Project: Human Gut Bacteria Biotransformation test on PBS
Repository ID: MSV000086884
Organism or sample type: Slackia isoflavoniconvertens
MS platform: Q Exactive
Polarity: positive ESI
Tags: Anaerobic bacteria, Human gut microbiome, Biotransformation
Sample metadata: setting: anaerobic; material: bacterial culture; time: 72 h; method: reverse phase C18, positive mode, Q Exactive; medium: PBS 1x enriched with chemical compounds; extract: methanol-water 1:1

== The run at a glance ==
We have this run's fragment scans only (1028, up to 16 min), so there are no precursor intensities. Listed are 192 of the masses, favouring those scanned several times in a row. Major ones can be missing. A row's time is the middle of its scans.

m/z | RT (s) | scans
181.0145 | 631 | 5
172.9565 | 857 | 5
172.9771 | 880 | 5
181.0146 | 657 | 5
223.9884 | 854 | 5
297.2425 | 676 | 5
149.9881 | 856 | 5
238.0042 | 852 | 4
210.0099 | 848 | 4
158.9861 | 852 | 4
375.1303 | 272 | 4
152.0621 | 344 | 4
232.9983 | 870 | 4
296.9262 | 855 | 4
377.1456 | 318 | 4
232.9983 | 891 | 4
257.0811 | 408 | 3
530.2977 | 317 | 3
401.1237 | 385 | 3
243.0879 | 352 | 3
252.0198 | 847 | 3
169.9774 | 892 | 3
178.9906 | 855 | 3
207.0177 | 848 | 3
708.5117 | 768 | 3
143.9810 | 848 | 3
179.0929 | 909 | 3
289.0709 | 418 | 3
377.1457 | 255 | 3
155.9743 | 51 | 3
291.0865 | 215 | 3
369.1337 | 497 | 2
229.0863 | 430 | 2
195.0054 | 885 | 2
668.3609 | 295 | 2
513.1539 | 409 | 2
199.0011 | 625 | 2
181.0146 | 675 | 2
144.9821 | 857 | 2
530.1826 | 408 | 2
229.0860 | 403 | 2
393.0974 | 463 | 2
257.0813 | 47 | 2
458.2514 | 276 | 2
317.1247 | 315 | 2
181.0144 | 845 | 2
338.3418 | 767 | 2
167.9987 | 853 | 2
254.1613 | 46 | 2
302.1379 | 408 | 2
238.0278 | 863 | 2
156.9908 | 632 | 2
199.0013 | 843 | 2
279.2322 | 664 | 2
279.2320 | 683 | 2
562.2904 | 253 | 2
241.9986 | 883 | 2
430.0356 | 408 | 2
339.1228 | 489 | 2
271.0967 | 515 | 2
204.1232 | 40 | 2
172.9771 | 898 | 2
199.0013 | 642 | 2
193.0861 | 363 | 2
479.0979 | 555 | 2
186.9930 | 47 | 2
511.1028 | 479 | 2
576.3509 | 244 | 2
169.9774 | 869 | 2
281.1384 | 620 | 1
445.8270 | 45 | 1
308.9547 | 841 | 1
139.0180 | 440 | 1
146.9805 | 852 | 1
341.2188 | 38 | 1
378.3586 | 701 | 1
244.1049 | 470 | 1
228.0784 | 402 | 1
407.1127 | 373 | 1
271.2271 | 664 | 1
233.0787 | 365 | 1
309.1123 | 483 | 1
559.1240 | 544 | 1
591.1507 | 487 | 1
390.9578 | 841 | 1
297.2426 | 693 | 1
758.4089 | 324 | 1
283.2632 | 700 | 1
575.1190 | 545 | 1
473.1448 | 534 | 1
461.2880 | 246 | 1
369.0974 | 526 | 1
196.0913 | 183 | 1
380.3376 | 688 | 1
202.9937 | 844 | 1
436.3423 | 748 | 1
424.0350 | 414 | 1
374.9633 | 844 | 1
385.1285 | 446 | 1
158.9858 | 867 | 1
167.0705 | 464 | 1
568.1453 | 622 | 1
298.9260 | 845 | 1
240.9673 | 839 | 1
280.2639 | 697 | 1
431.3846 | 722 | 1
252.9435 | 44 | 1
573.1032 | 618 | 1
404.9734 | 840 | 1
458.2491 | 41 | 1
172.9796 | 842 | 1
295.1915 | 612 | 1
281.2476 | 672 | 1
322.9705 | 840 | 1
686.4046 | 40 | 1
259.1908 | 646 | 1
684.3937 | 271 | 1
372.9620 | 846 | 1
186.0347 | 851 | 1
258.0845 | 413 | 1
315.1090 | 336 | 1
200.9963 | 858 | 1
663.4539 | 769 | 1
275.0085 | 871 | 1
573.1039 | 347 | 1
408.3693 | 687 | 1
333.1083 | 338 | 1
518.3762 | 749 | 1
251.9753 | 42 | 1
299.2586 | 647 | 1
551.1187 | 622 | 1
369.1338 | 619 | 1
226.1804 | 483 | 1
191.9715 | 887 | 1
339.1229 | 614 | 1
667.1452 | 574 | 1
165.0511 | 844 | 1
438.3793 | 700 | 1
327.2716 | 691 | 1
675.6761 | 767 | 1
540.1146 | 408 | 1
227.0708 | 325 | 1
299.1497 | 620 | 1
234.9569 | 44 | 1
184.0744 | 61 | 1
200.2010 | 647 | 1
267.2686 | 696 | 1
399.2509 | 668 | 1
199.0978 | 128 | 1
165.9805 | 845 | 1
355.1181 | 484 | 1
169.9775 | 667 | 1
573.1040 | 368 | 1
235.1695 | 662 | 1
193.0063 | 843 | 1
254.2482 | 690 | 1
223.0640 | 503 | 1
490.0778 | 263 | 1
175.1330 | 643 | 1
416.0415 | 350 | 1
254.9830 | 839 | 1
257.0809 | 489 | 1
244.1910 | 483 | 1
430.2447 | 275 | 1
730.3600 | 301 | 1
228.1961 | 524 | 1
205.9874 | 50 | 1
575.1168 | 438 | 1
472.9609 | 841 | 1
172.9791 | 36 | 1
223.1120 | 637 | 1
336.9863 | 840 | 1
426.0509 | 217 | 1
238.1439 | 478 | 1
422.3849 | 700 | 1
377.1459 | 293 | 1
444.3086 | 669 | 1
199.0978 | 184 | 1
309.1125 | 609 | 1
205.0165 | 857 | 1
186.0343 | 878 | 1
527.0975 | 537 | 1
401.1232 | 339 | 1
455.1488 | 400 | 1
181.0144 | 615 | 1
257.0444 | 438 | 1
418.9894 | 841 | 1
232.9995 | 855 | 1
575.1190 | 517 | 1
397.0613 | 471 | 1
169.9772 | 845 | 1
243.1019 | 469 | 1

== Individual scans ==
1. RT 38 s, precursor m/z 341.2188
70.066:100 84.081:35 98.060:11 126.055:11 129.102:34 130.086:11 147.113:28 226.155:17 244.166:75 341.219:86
Fragments: 244.166 C11H22N3O3+, 129.102 C6H13N2O+, 84.081 C5H10N+, 70.066 C4H8N+. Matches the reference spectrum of prolylprolyllysine. Formula C16H28N4O4, ion [M+H]+, structure NCCCCC(NC(=O)C1CCCN1C(=O)C1CCCN1)C(=O)O. Belongs to Polypeptides.

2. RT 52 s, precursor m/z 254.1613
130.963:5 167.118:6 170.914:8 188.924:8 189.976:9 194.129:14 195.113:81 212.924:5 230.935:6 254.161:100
Fragment formulas: 195.113 C10H15N2O2+, 194.129 C10H16N3O+, 167.118 C9H15N2O+. Tentatively Verpacamide A, NC(N)=NCCCC1NC(=O)C2CCCN2C1=O or a related isomer (C11H19N5O2, [M+H]+). Likely class: Carboxylic acids and derivatives.

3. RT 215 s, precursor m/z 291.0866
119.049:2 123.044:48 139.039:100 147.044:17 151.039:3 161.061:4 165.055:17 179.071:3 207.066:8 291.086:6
Peaks explained: 165.055 C9H9O3+, 139.039 C7H7O3+, 123.044 C7H7O2+. Level 2: epicatechin | C15H14O6 | [M+H]+ | Oc1cc(O)c2c(c1)OC(c1ccc(O)c(O)c1)C(O)C2 Ambiguous: 3`,4,4`,5,7-Pentahydroxyflavan (Oc1cc(O)c2c(c1)OC(c1ccc(O)c(O)c1)CC2O) fits too. Belongs to Flavonoids.

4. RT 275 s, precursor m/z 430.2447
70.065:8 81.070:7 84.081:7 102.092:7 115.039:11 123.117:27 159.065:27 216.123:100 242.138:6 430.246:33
Peaks explained: 216.123 C10H18NO4+, 159.065 C7H11O4+, 123.117 C9H15+, 115.039 C5H7O3+, 84.081 C5H10N+, 70.065 C4H8N+. Likely COC(=O)CCC(=O)OCCN1C(C)(C)CC(OC(=O)CCC(=O)OC)CC1(C)C (C21H35NO8, [M+H]+). Likely class: Carboxylic acids and derivatives.
Ranked candidates for C21H35NO8 [M+H]+: 0.77 COC(=O)CCC(=O)OCCN1C(C)(C)CC(OC(=O)CCC(=O)OC)CC1(C)C; 0.23 not listed

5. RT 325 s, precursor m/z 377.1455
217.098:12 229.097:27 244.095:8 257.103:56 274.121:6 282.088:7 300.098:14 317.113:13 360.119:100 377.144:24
Neutral losses: NH3 to 360.119. Assigned product ions: 360.119 C17H18N3O6+, 300.098 C15H14N3O4+, 257.103 C13H13N4O2+, 229.097 C13H13N2O2+. Likely Riboflavin, Cc1cc2nc3c(=O)[nH]c(=O)nc-3n(CC(O)C(O)C(O)CO)c2cc1C (C17H20N4O6, [M+H]+). Likely class: Pteridines and derivatives.
Ranked candidates for C17H20N4O6 [M+H]+: 0.83 Riboflavin, Cc1cc2nc3c(=O)[nH]c(=O)nc-3n(CC(O)C(O)C(O)CO)c2cc1C; 0.17 not listed

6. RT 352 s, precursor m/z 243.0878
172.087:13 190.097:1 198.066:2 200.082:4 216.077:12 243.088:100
Level 2: lumichrome | C12H10N4O2 | [M+H]+ | Cc1cc2nc3nc(O)nc(O)c3nc2cc1C. Class: Organoheterocyclic compounds > Pteridines and derivatives.

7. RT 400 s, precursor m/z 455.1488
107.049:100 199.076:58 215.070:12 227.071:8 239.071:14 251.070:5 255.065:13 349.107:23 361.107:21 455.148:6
Assigned ions: 349.107 C21H17O5+, 199.076 C13H11O2+, 107.049 C7H7O+. epsilon-viniferin, C28H22O6, [M+H]+, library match (level 2). SMILES Oc1ccc(C=Cc2cc(O)cc3c2C(c2cc(O)cc(O)c2)C(c2ccc(O)cc2)O3)cc1. (Phenylpropanoids and polyketides / 2-arylbenzofuran flavonoids)

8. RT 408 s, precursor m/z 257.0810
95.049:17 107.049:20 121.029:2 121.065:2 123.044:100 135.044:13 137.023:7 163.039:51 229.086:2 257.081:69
Assigned product ions: 163.039 C9H7O3+, 137.023 C7H5O3+, 135.044 C8H7O2+, 123.044 C7H7O2+, 107.049 C7H7O+, 95.049 C6H7O+. Putatively Dihydrodaidzein (C15H12O4, [M+H]+): O=C1c2ccc(O)cc2OCC1c1ccc(O)cc1. Belongs to Phenylpropanoids and polyketides > Isoflavonoids.

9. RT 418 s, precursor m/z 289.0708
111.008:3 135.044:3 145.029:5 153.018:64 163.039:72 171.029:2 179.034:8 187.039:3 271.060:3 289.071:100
Fragments: 271.060 C15H11O5+, 179.034 C9H7O4+, 163.039 C9H7O3+, 153.018 C7H5O4+, 145.029 C9H5O2+. Likely Eriodictyol, O=C1CC(c2ccc(O)c(O)c2)Oc2cc(O)cc(O)c21 or a close isomer (C15H12O6, [M+H]+). Likely class: Linear 1,3-diarylpropanoids.
Ranked candidates for C15H12O6 [M+H]+: 0.47 Eriodictyol, O=C1CC(c2ccc(O)c(O)c2)Oc2cc(O)cc(O)c21; 0.22 2',3,4,4',6'-pentahydroxychalcone, O=C(C=Cc1ccc(O)c(O)c1)c1c(O)cc(O)cc1O; 0.31 not listed

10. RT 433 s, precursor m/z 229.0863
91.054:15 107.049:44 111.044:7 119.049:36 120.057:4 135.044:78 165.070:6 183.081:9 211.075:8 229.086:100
Neutral losses: H2O to 211.075, CH2O2 to 183.081. Fragment formulas: 135.044 C8H7O2+, 119.049 C8H7O+, 107.049 C7H7O+, 91.054 C7H7+. Likely O=C1C=C(C=Cc2ccc(O)cc2)C=C(O)C1 (C14H12O3, [M+H]+). Likely class: Stilbenes.
Ranked candidates for C14H12O3 [M+H]+: 0.75 O=C1C=C(C=Cc2ccc(O)cc2)C=C(O)C1; 0.25 not listed

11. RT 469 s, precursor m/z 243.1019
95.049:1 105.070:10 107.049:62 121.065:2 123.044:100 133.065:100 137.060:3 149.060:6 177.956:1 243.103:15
Assigned ions: 133.065 C9H9O+, 123.044 C7H7O2+, 107.049 C7H7O+. [M+H]+ of Equol (C15H14O3); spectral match. Oc1ccc(C2COc3cc(O)ccc3C2)cc1. Compound class: Phenylpropanoids and polyketides > Isoflavonoids.

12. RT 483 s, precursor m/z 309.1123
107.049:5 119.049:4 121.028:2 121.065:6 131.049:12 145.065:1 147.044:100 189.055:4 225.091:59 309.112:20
Assigned product ions: 225.091 C15H13O2+, 147.044 C9H7O2+, 131.049 C9H7O+. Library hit: Bisdemethoxycurcumin; C19H16O4; [M+H]+; O=C(C=Cc1ccc(O)cc1)CC(=O)C=Cc1ccc(O)cc1. The spectrum does not separate it from 5-hydroxy-1,7-bis(4-hydroxyphenyl)hepta-1,4,6-trien-3-one (O=C(C=Cc1ccc(O)cc1)C=C(O)C=Cc1ccc(O)cc1). Class: Phenylpropanoids and polyketides > Diarylheptanoids.

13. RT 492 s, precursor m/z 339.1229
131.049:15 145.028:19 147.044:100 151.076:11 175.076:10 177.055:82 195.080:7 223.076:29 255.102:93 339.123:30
Marker ions: 147.044 coumaroyl acylium. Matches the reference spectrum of Demethoxycurcumin. Formula C20H18O5, ion [M+H]+, structure COc1cc(C=CC(=O)CC(=O)C=Cc2ccc(O)cc2)ccc1O. Class: Phenylpropanoids and polyketides > Diarylheptanoids.

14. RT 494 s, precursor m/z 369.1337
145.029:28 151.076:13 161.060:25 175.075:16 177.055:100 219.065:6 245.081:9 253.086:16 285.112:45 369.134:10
Characteristic ions: 177.055 feruloyl acylium. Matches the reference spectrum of curcumin. Formula C21H20O6, ion [M+H]+, structure COc1cc(C=CC(=O)CC(=O)C=Cc2ccc(O)c(OC)c2)ccc1O. The isomer COc1cc(C=CC(=O)C=C(O)C=Cc2ccc(O)c(OC)c2)ccc1O fits about as well. Belongs to Phenylpropanoids and polyketides / Diarylheptanoids.

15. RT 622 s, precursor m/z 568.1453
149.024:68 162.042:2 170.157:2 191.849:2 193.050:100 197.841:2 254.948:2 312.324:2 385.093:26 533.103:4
Peaks explained: 385.093 C20H17O8+, 193.050 C10H9O4+, 149.024 C8H5O3+. Tentatively O=C(O)c1ccc(C(=O)OCCOC(=O)c2ccc(C(=O)OCCOC(=O)c3ccc(C(=O)O)cc3)cc2)cc1 or a related isomer (C28H22O12, [M+NH4]+). Likely class: Carboxylic acids and derivatives.
Ranked candidates for C28H22O12 [M+NH4]+: 0.35 O=C(O)c1ccc(C(=O)OCCOC(=O)c2ccc(C(=O)OCCOC(=O)c3ccc(C(=O)O)cc3)cc2)cc1; 0.04 O=C(O)c1ccccc1C(=O)OCCOC(=O)c1ccccc1C(=O)OCCOC(=O)c1ccccc1C(=O)O (in silico); 0.61 not listed

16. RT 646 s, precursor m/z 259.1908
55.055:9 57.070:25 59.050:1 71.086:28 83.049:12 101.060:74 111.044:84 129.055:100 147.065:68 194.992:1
Assigned product ions: 129.055 C6H9O3+, 111.044 C6H7O2+. Likely Mono(2-ethylhexyl) adipate, CCCCC(CC)COC(=O)CCCCC(=O)O or a close isomer (C14H26O4, [M+H]+). Likely class: Fatty Acyls.
Ranked candidates for C14H26O4 [M+H]+: 0.40 Mono(2-ethylhexyl) adipate, CCCCC(CC)COC(=O)CCCCC(=O)O; 0.04 Diisobutyl adipate, CC(C)COC(=O)CCCCC(=O)OCC(C)C; 0.56 not listed

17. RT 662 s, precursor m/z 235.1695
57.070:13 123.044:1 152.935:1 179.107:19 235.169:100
Neutral losses: C4H8 to 179.107. Fragment formulas: 179.107 C11H15O2+, 57.070 C4H9+. Likely 3,5-Ditert-butyl-4-hydroxybenzaldehyde, CC(C)(C)c1cc(C=O)cc(C(C)(C)C)c1O (C15H22O2, [M+H]+).
Ranked candidates for C15H22O2 [M+H]+: 0.88 3,5-Ditert-butyl-4-hydroxybenzaldehyde, CC(C)(C)c1cc(C=O)cc(C(C)(C)C)c1O; 0.06 3,5-Di-tert-butylsalicylaldehyde, CC(C)(C)c1cc(C=O)c(O)c(C(C)(C)C)c1; 0.06 not listed

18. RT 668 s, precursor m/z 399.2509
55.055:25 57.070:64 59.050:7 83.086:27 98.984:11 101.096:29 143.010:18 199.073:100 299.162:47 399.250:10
Assigned product ions: 299.162 C12H28O6P+, 199.073 C6H16O5P+, 101.096 C6H13O+, 57.070 C4H9+. Tri(butoxyethyl)phosphate, CCCCOCCOP(=O)(OCCOCCCC)OCCOCCCC; C18H39O7P, [M+H]+. No standard was run. Likely class: Organic phosphoric acids and derivatives.
Ranked candidates for C18H39O7P [M+H]+: 0.97 Tri(butoxyethyl)phosphate, CCCCOCCOP(=O)(OCCOCCCC)OCCOCCCC; 0.03 not listed

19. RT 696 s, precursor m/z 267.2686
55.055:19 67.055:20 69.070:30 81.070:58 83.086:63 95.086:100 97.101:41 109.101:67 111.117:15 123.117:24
Assigned product ions: 109.101 C8H13+, 95.086 C7H11+, 83.086 C6H11+. Tentatively the lipid FOH 18:2 (C18H34O, [M+H]+).

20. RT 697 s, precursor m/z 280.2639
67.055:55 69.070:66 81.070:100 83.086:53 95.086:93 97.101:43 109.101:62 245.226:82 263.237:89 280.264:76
Neutral losses: NH3 to 263.237, H2O + NH3 to 245.226. Assigned ions: 263.237 C18H31O+, 95.086 C7H11+, 81.070 C6H9+. Tentatively the lipid FA 18:2 amide (C18H33NO, [M+H]+).

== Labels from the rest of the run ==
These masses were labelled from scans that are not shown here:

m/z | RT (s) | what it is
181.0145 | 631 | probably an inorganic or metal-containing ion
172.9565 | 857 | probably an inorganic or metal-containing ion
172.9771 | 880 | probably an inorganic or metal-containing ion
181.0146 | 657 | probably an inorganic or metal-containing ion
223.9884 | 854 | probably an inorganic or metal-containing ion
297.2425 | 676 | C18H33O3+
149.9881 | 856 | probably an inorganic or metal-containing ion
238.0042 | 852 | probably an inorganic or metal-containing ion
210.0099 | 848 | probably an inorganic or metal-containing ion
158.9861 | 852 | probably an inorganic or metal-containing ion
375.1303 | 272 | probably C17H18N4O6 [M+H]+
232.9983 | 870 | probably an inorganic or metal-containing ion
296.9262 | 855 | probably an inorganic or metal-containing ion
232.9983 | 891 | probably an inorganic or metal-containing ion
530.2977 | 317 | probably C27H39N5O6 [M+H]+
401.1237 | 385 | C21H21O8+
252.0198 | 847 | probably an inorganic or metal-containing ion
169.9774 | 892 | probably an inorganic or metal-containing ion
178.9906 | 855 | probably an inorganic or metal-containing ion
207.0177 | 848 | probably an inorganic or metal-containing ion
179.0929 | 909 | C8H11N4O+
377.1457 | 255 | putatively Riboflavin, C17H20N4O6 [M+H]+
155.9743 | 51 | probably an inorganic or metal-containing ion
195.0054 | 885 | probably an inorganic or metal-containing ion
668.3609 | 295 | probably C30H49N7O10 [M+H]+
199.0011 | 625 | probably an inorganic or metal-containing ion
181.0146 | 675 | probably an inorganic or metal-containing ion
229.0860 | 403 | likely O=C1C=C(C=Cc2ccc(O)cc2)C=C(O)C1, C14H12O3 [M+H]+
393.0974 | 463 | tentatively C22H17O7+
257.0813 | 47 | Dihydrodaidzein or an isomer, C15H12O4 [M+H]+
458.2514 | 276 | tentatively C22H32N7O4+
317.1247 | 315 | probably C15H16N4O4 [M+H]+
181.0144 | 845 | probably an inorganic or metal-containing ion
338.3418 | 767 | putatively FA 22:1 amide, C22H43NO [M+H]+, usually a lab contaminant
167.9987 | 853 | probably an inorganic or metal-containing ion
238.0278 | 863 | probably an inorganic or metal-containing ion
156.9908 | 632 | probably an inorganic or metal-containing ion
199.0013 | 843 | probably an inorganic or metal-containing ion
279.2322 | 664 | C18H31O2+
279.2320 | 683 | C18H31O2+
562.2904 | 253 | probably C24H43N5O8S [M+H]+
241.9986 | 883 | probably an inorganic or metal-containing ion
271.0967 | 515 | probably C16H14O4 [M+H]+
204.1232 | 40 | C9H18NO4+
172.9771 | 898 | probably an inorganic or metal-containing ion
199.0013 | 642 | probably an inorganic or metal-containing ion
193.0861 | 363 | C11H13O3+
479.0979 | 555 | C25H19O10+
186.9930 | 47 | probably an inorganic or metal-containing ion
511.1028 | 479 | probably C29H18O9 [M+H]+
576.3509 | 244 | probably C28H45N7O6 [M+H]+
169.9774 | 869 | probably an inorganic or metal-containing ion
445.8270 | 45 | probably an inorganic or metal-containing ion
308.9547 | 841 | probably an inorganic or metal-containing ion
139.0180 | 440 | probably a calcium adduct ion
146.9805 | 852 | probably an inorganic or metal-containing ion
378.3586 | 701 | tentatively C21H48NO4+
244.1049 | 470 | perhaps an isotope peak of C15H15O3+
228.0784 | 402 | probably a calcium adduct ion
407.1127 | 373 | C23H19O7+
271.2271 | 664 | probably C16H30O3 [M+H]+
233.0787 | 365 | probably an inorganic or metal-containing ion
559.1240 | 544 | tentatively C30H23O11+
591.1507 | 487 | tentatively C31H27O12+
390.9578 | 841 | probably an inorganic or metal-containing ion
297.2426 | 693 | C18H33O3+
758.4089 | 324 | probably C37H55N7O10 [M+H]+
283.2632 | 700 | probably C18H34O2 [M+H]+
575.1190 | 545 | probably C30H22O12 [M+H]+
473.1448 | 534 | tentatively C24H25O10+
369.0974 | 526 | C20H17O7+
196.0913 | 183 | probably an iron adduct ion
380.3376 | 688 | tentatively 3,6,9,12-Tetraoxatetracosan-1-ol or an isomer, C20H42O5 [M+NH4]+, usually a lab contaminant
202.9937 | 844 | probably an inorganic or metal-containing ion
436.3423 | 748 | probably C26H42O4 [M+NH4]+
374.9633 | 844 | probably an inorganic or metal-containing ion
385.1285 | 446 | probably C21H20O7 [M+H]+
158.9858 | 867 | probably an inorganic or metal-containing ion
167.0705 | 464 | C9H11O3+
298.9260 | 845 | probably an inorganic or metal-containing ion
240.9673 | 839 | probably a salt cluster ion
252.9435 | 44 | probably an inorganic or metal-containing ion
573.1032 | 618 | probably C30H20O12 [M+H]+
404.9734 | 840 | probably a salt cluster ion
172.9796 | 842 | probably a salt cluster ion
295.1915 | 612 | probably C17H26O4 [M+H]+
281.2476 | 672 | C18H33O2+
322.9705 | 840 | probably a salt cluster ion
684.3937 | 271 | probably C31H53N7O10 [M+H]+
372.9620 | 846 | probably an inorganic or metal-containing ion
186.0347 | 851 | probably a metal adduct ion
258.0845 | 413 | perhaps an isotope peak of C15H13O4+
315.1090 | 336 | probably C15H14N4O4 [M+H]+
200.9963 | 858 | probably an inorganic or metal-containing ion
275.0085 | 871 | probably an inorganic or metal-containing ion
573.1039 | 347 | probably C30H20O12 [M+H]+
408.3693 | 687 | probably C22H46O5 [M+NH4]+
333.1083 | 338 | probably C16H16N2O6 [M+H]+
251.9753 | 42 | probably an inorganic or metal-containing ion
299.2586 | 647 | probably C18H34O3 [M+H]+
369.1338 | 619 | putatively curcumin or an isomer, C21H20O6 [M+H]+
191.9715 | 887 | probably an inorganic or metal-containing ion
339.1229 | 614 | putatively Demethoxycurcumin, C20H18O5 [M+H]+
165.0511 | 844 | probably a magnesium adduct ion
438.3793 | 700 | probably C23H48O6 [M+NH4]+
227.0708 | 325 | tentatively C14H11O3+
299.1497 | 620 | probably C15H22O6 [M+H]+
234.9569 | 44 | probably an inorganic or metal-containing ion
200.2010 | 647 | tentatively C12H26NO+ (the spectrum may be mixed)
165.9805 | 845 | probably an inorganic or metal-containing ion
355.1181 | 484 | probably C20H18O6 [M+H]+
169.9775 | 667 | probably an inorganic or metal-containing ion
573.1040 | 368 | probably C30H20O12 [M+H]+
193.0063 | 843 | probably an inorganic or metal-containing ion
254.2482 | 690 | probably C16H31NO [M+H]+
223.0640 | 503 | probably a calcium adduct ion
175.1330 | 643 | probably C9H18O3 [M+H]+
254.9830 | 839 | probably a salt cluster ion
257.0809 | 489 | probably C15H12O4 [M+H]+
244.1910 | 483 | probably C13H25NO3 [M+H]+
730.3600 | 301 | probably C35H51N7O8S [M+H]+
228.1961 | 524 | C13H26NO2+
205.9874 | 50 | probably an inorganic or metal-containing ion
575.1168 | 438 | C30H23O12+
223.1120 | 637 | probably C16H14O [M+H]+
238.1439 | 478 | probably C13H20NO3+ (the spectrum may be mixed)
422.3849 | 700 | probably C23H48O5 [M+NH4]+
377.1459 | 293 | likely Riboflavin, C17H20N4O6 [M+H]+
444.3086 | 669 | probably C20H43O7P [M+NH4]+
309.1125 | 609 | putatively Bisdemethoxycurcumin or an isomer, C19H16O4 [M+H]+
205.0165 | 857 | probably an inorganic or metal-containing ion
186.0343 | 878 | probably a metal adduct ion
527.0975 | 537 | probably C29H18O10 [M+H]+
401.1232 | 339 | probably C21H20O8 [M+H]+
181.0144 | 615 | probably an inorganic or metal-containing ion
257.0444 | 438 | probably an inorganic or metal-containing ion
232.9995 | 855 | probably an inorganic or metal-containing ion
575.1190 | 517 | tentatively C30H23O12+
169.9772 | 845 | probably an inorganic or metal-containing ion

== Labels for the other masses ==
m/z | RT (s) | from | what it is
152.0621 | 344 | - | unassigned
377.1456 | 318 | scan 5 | likely Riboflavin, C17H20N4O6 [M+H]+
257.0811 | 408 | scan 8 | putatively Dihydrodaidzein, C15H12O4 [M+H]+
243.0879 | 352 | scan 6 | putatively lumichrome, C12H10N4O2 [M+H]+
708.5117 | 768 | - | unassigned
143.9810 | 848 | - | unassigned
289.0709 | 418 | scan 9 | likely Eriodictyol or an isomer, C15H12O6 [M+H]+
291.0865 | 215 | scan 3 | putatively epicatechin or an isomer, C15H14O6 [M+H]+
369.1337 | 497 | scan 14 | putatively curcumin or an isomer, C21H20O6 [M+H]+
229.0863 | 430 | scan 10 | likely O=C1C=C(C=Cc2ccc(O)cc2)C=C(O)C1, C14H12O3 [M+H]+
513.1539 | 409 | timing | probably [2M+H]+ of the molecule that gives 257.0811 (putatively Dihydrodaidzein)
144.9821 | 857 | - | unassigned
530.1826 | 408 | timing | probably [2M+NH4]+ of the molecule that gives 257.0811 (putatively Dihydrodaidzein)
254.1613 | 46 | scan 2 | tentatively Verpacamide A or an isomer, C11H19N5O2 [M+H]+
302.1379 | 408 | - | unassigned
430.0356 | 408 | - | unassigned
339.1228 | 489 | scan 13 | putatively Demethoxycurcumin, C20H18O5 [M+H]+
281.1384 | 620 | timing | probably [M+H-H2O]+ of the molecule that gives 299.1497 (C15H22O6)
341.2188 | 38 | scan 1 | putatively prolylprolyllysine, C16H28N4O4 [M+H]+
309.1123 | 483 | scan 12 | putatively Bisdemethoxycurcumin or an isomer, C19H16O4 [M+H]+
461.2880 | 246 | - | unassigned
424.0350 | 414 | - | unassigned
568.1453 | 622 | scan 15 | tentatively O=C(O)c1ccc(C(=O)OCCOC(=O)c2ccc(C(=O)OCCOC(=O)c3ccc(C(=O)O)cc3)cc2)cc1 or an isomer, C28H22O12 [M+NH4]+, usually a lab contaminant
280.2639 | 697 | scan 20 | tentatively FA 18:2 amide, C18H33NO [M+H]+
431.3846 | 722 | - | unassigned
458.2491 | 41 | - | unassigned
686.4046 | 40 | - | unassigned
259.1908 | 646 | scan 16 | likely Mono(2-ethylhexyl) adipate or an isomer, C14H26O4 [M+H]+, usually a lab contaminant
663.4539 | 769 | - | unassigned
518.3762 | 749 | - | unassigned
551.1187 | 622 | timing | probably [M+H]+ of the molecule that gives 568.1453 (C28H22O12), usually a lab contaminant
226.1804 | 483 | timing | probably [M+H-H2O]+ of the molecule that gives 244.1910 (C13H25NO3)
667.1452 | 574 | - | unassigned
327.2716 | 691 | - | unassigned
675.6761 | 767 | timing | probably [2M+H]+ of the molecule that gives 338.3418 (putatively FA 22:1 amide), usually a lab contaminant
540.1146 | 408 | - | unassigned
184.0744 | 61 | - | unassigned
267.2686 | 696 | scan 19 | tentatively FOH 18:2, C18H34O [M+H]+
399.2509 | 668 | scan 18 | Tri(butoxyethyl)phosphate, C18H39O7P [M+H]+, usually a lab contaminant
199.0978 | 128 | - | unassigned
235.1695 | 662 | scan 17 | likely 3,5-Ditert-butyl-4-hydroxybenzaldehyde, C15H22O2 [M+H]+, usually a lab contaminant
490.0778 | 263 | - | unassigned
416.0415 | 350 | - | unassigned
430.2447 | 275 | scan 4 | likely COC(=O)CCC(=O)OCCN1C(C)(C)CC(OC(=O)CCC(=O)OC)CC1(C)C, C21H35NO8 [M+H]+, usually a lab contaminant
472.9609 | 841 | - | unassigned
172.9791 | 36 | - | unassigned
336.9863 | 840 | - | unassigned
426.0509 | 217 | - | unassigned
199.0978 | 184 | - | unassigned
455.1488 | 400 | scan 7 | putatively epsilon-viniferin, C28H22O6 [M+H]+
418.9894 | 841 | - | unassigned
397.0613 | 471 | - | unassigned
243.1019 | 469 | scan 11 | putatively Equol, C15H14O3 [M+H]+

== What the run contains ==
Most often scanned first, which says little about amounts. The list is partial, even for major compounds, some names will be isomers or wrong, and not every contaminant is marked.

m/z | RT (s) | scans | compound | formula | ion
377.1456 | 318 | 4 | likely Riboflavin | C17H20N4O6 | [M+H]+
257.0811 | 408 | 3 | putatively Dihydrodaidzein | C15H12O4 | [M+H]+
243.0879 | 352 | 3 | putatively lumichrome | C12H10N4O2 | [M+H]+
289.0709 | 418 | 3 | likely Eriodictyol or an isomer | C15H12O6 | [M+H]+
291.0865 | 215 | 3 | putatively epicatechin or an isomer | C15H14O6 | [M+H]+
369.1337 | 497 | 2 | putatively curcumin or an isomer | C21H20O6 | [M+H]+
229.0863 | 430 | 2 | likely O=C1C=C(C=Cc2ccc(O)cc2)C=C(O)C1 | C14H12O3 | [M+H]+
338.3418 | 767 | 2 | putatively FA 22:1 amide, usually a lab contaminant | C22H43NO | [M+H]+
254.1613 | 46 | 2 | tentatively Verpacamide A or an isomer | C11H19N5O2 | [M+H]+
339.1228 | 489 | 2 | putatively Demethoxycurcumin | C20H18O5 | [M+H]+
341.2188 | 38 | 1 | putatively prolylprolyllysine | C16H28N4O4 | [M+H]+
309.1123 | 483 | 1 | putatively Bisdemethoxycurcumin or an isomer | C19H16O4 | [M+H]+
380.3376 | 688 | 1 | tentatively 3,6,9,12-Tetraoxatetracosan-1-ol or an isomer, usually a lab contaminant | C20H42O5 | [M+NH4]+
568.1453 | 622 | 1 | tentatively O=C(O)c1ccc(C(=O)OCCOC(=O)c2ccc(C(=O)OCCOC(=O)c3ccc(C(=O)O)cc3)cc2)cc1 or an isomer, usually a lab contaminant | C28H22O12 | [M+NH4]+
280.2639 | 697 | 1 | tentatively FA 18:2 amide | C18H33NO | [M+H]+
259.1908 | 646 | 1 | likely Mono(2-ethylhexyl) adipate or an isomer, usually a lab contaminant | C14H26O4 | [M+H]+
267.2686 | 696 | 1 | tentatively FOH 18:2 | C18H34O | [M+H]+
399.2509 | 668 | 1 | Tri(butoxyethyl)phosphate, usually a lab contaminant | C18H39O7P | [M+H]+
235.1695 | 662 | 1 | likely 3,5-Ditert-butyl-4-hydroxybenzaldehyde, usually a lab contaminant | C15H22O2 | [M+H]+
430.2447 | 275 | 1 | likely COC(=O)CCC(=O)OCCN1C(C)(C)CC(OC(=O)CCC(=O)OC)CC1(C)C, usually a lab contaminant | C21H35NO8 | [M+H]+
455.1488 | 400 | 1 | putatively epsilon-viniferin | C28H22O6 | [M+H]+
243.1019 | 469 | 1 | putatively Equol | C15H14O3 | [M+H]+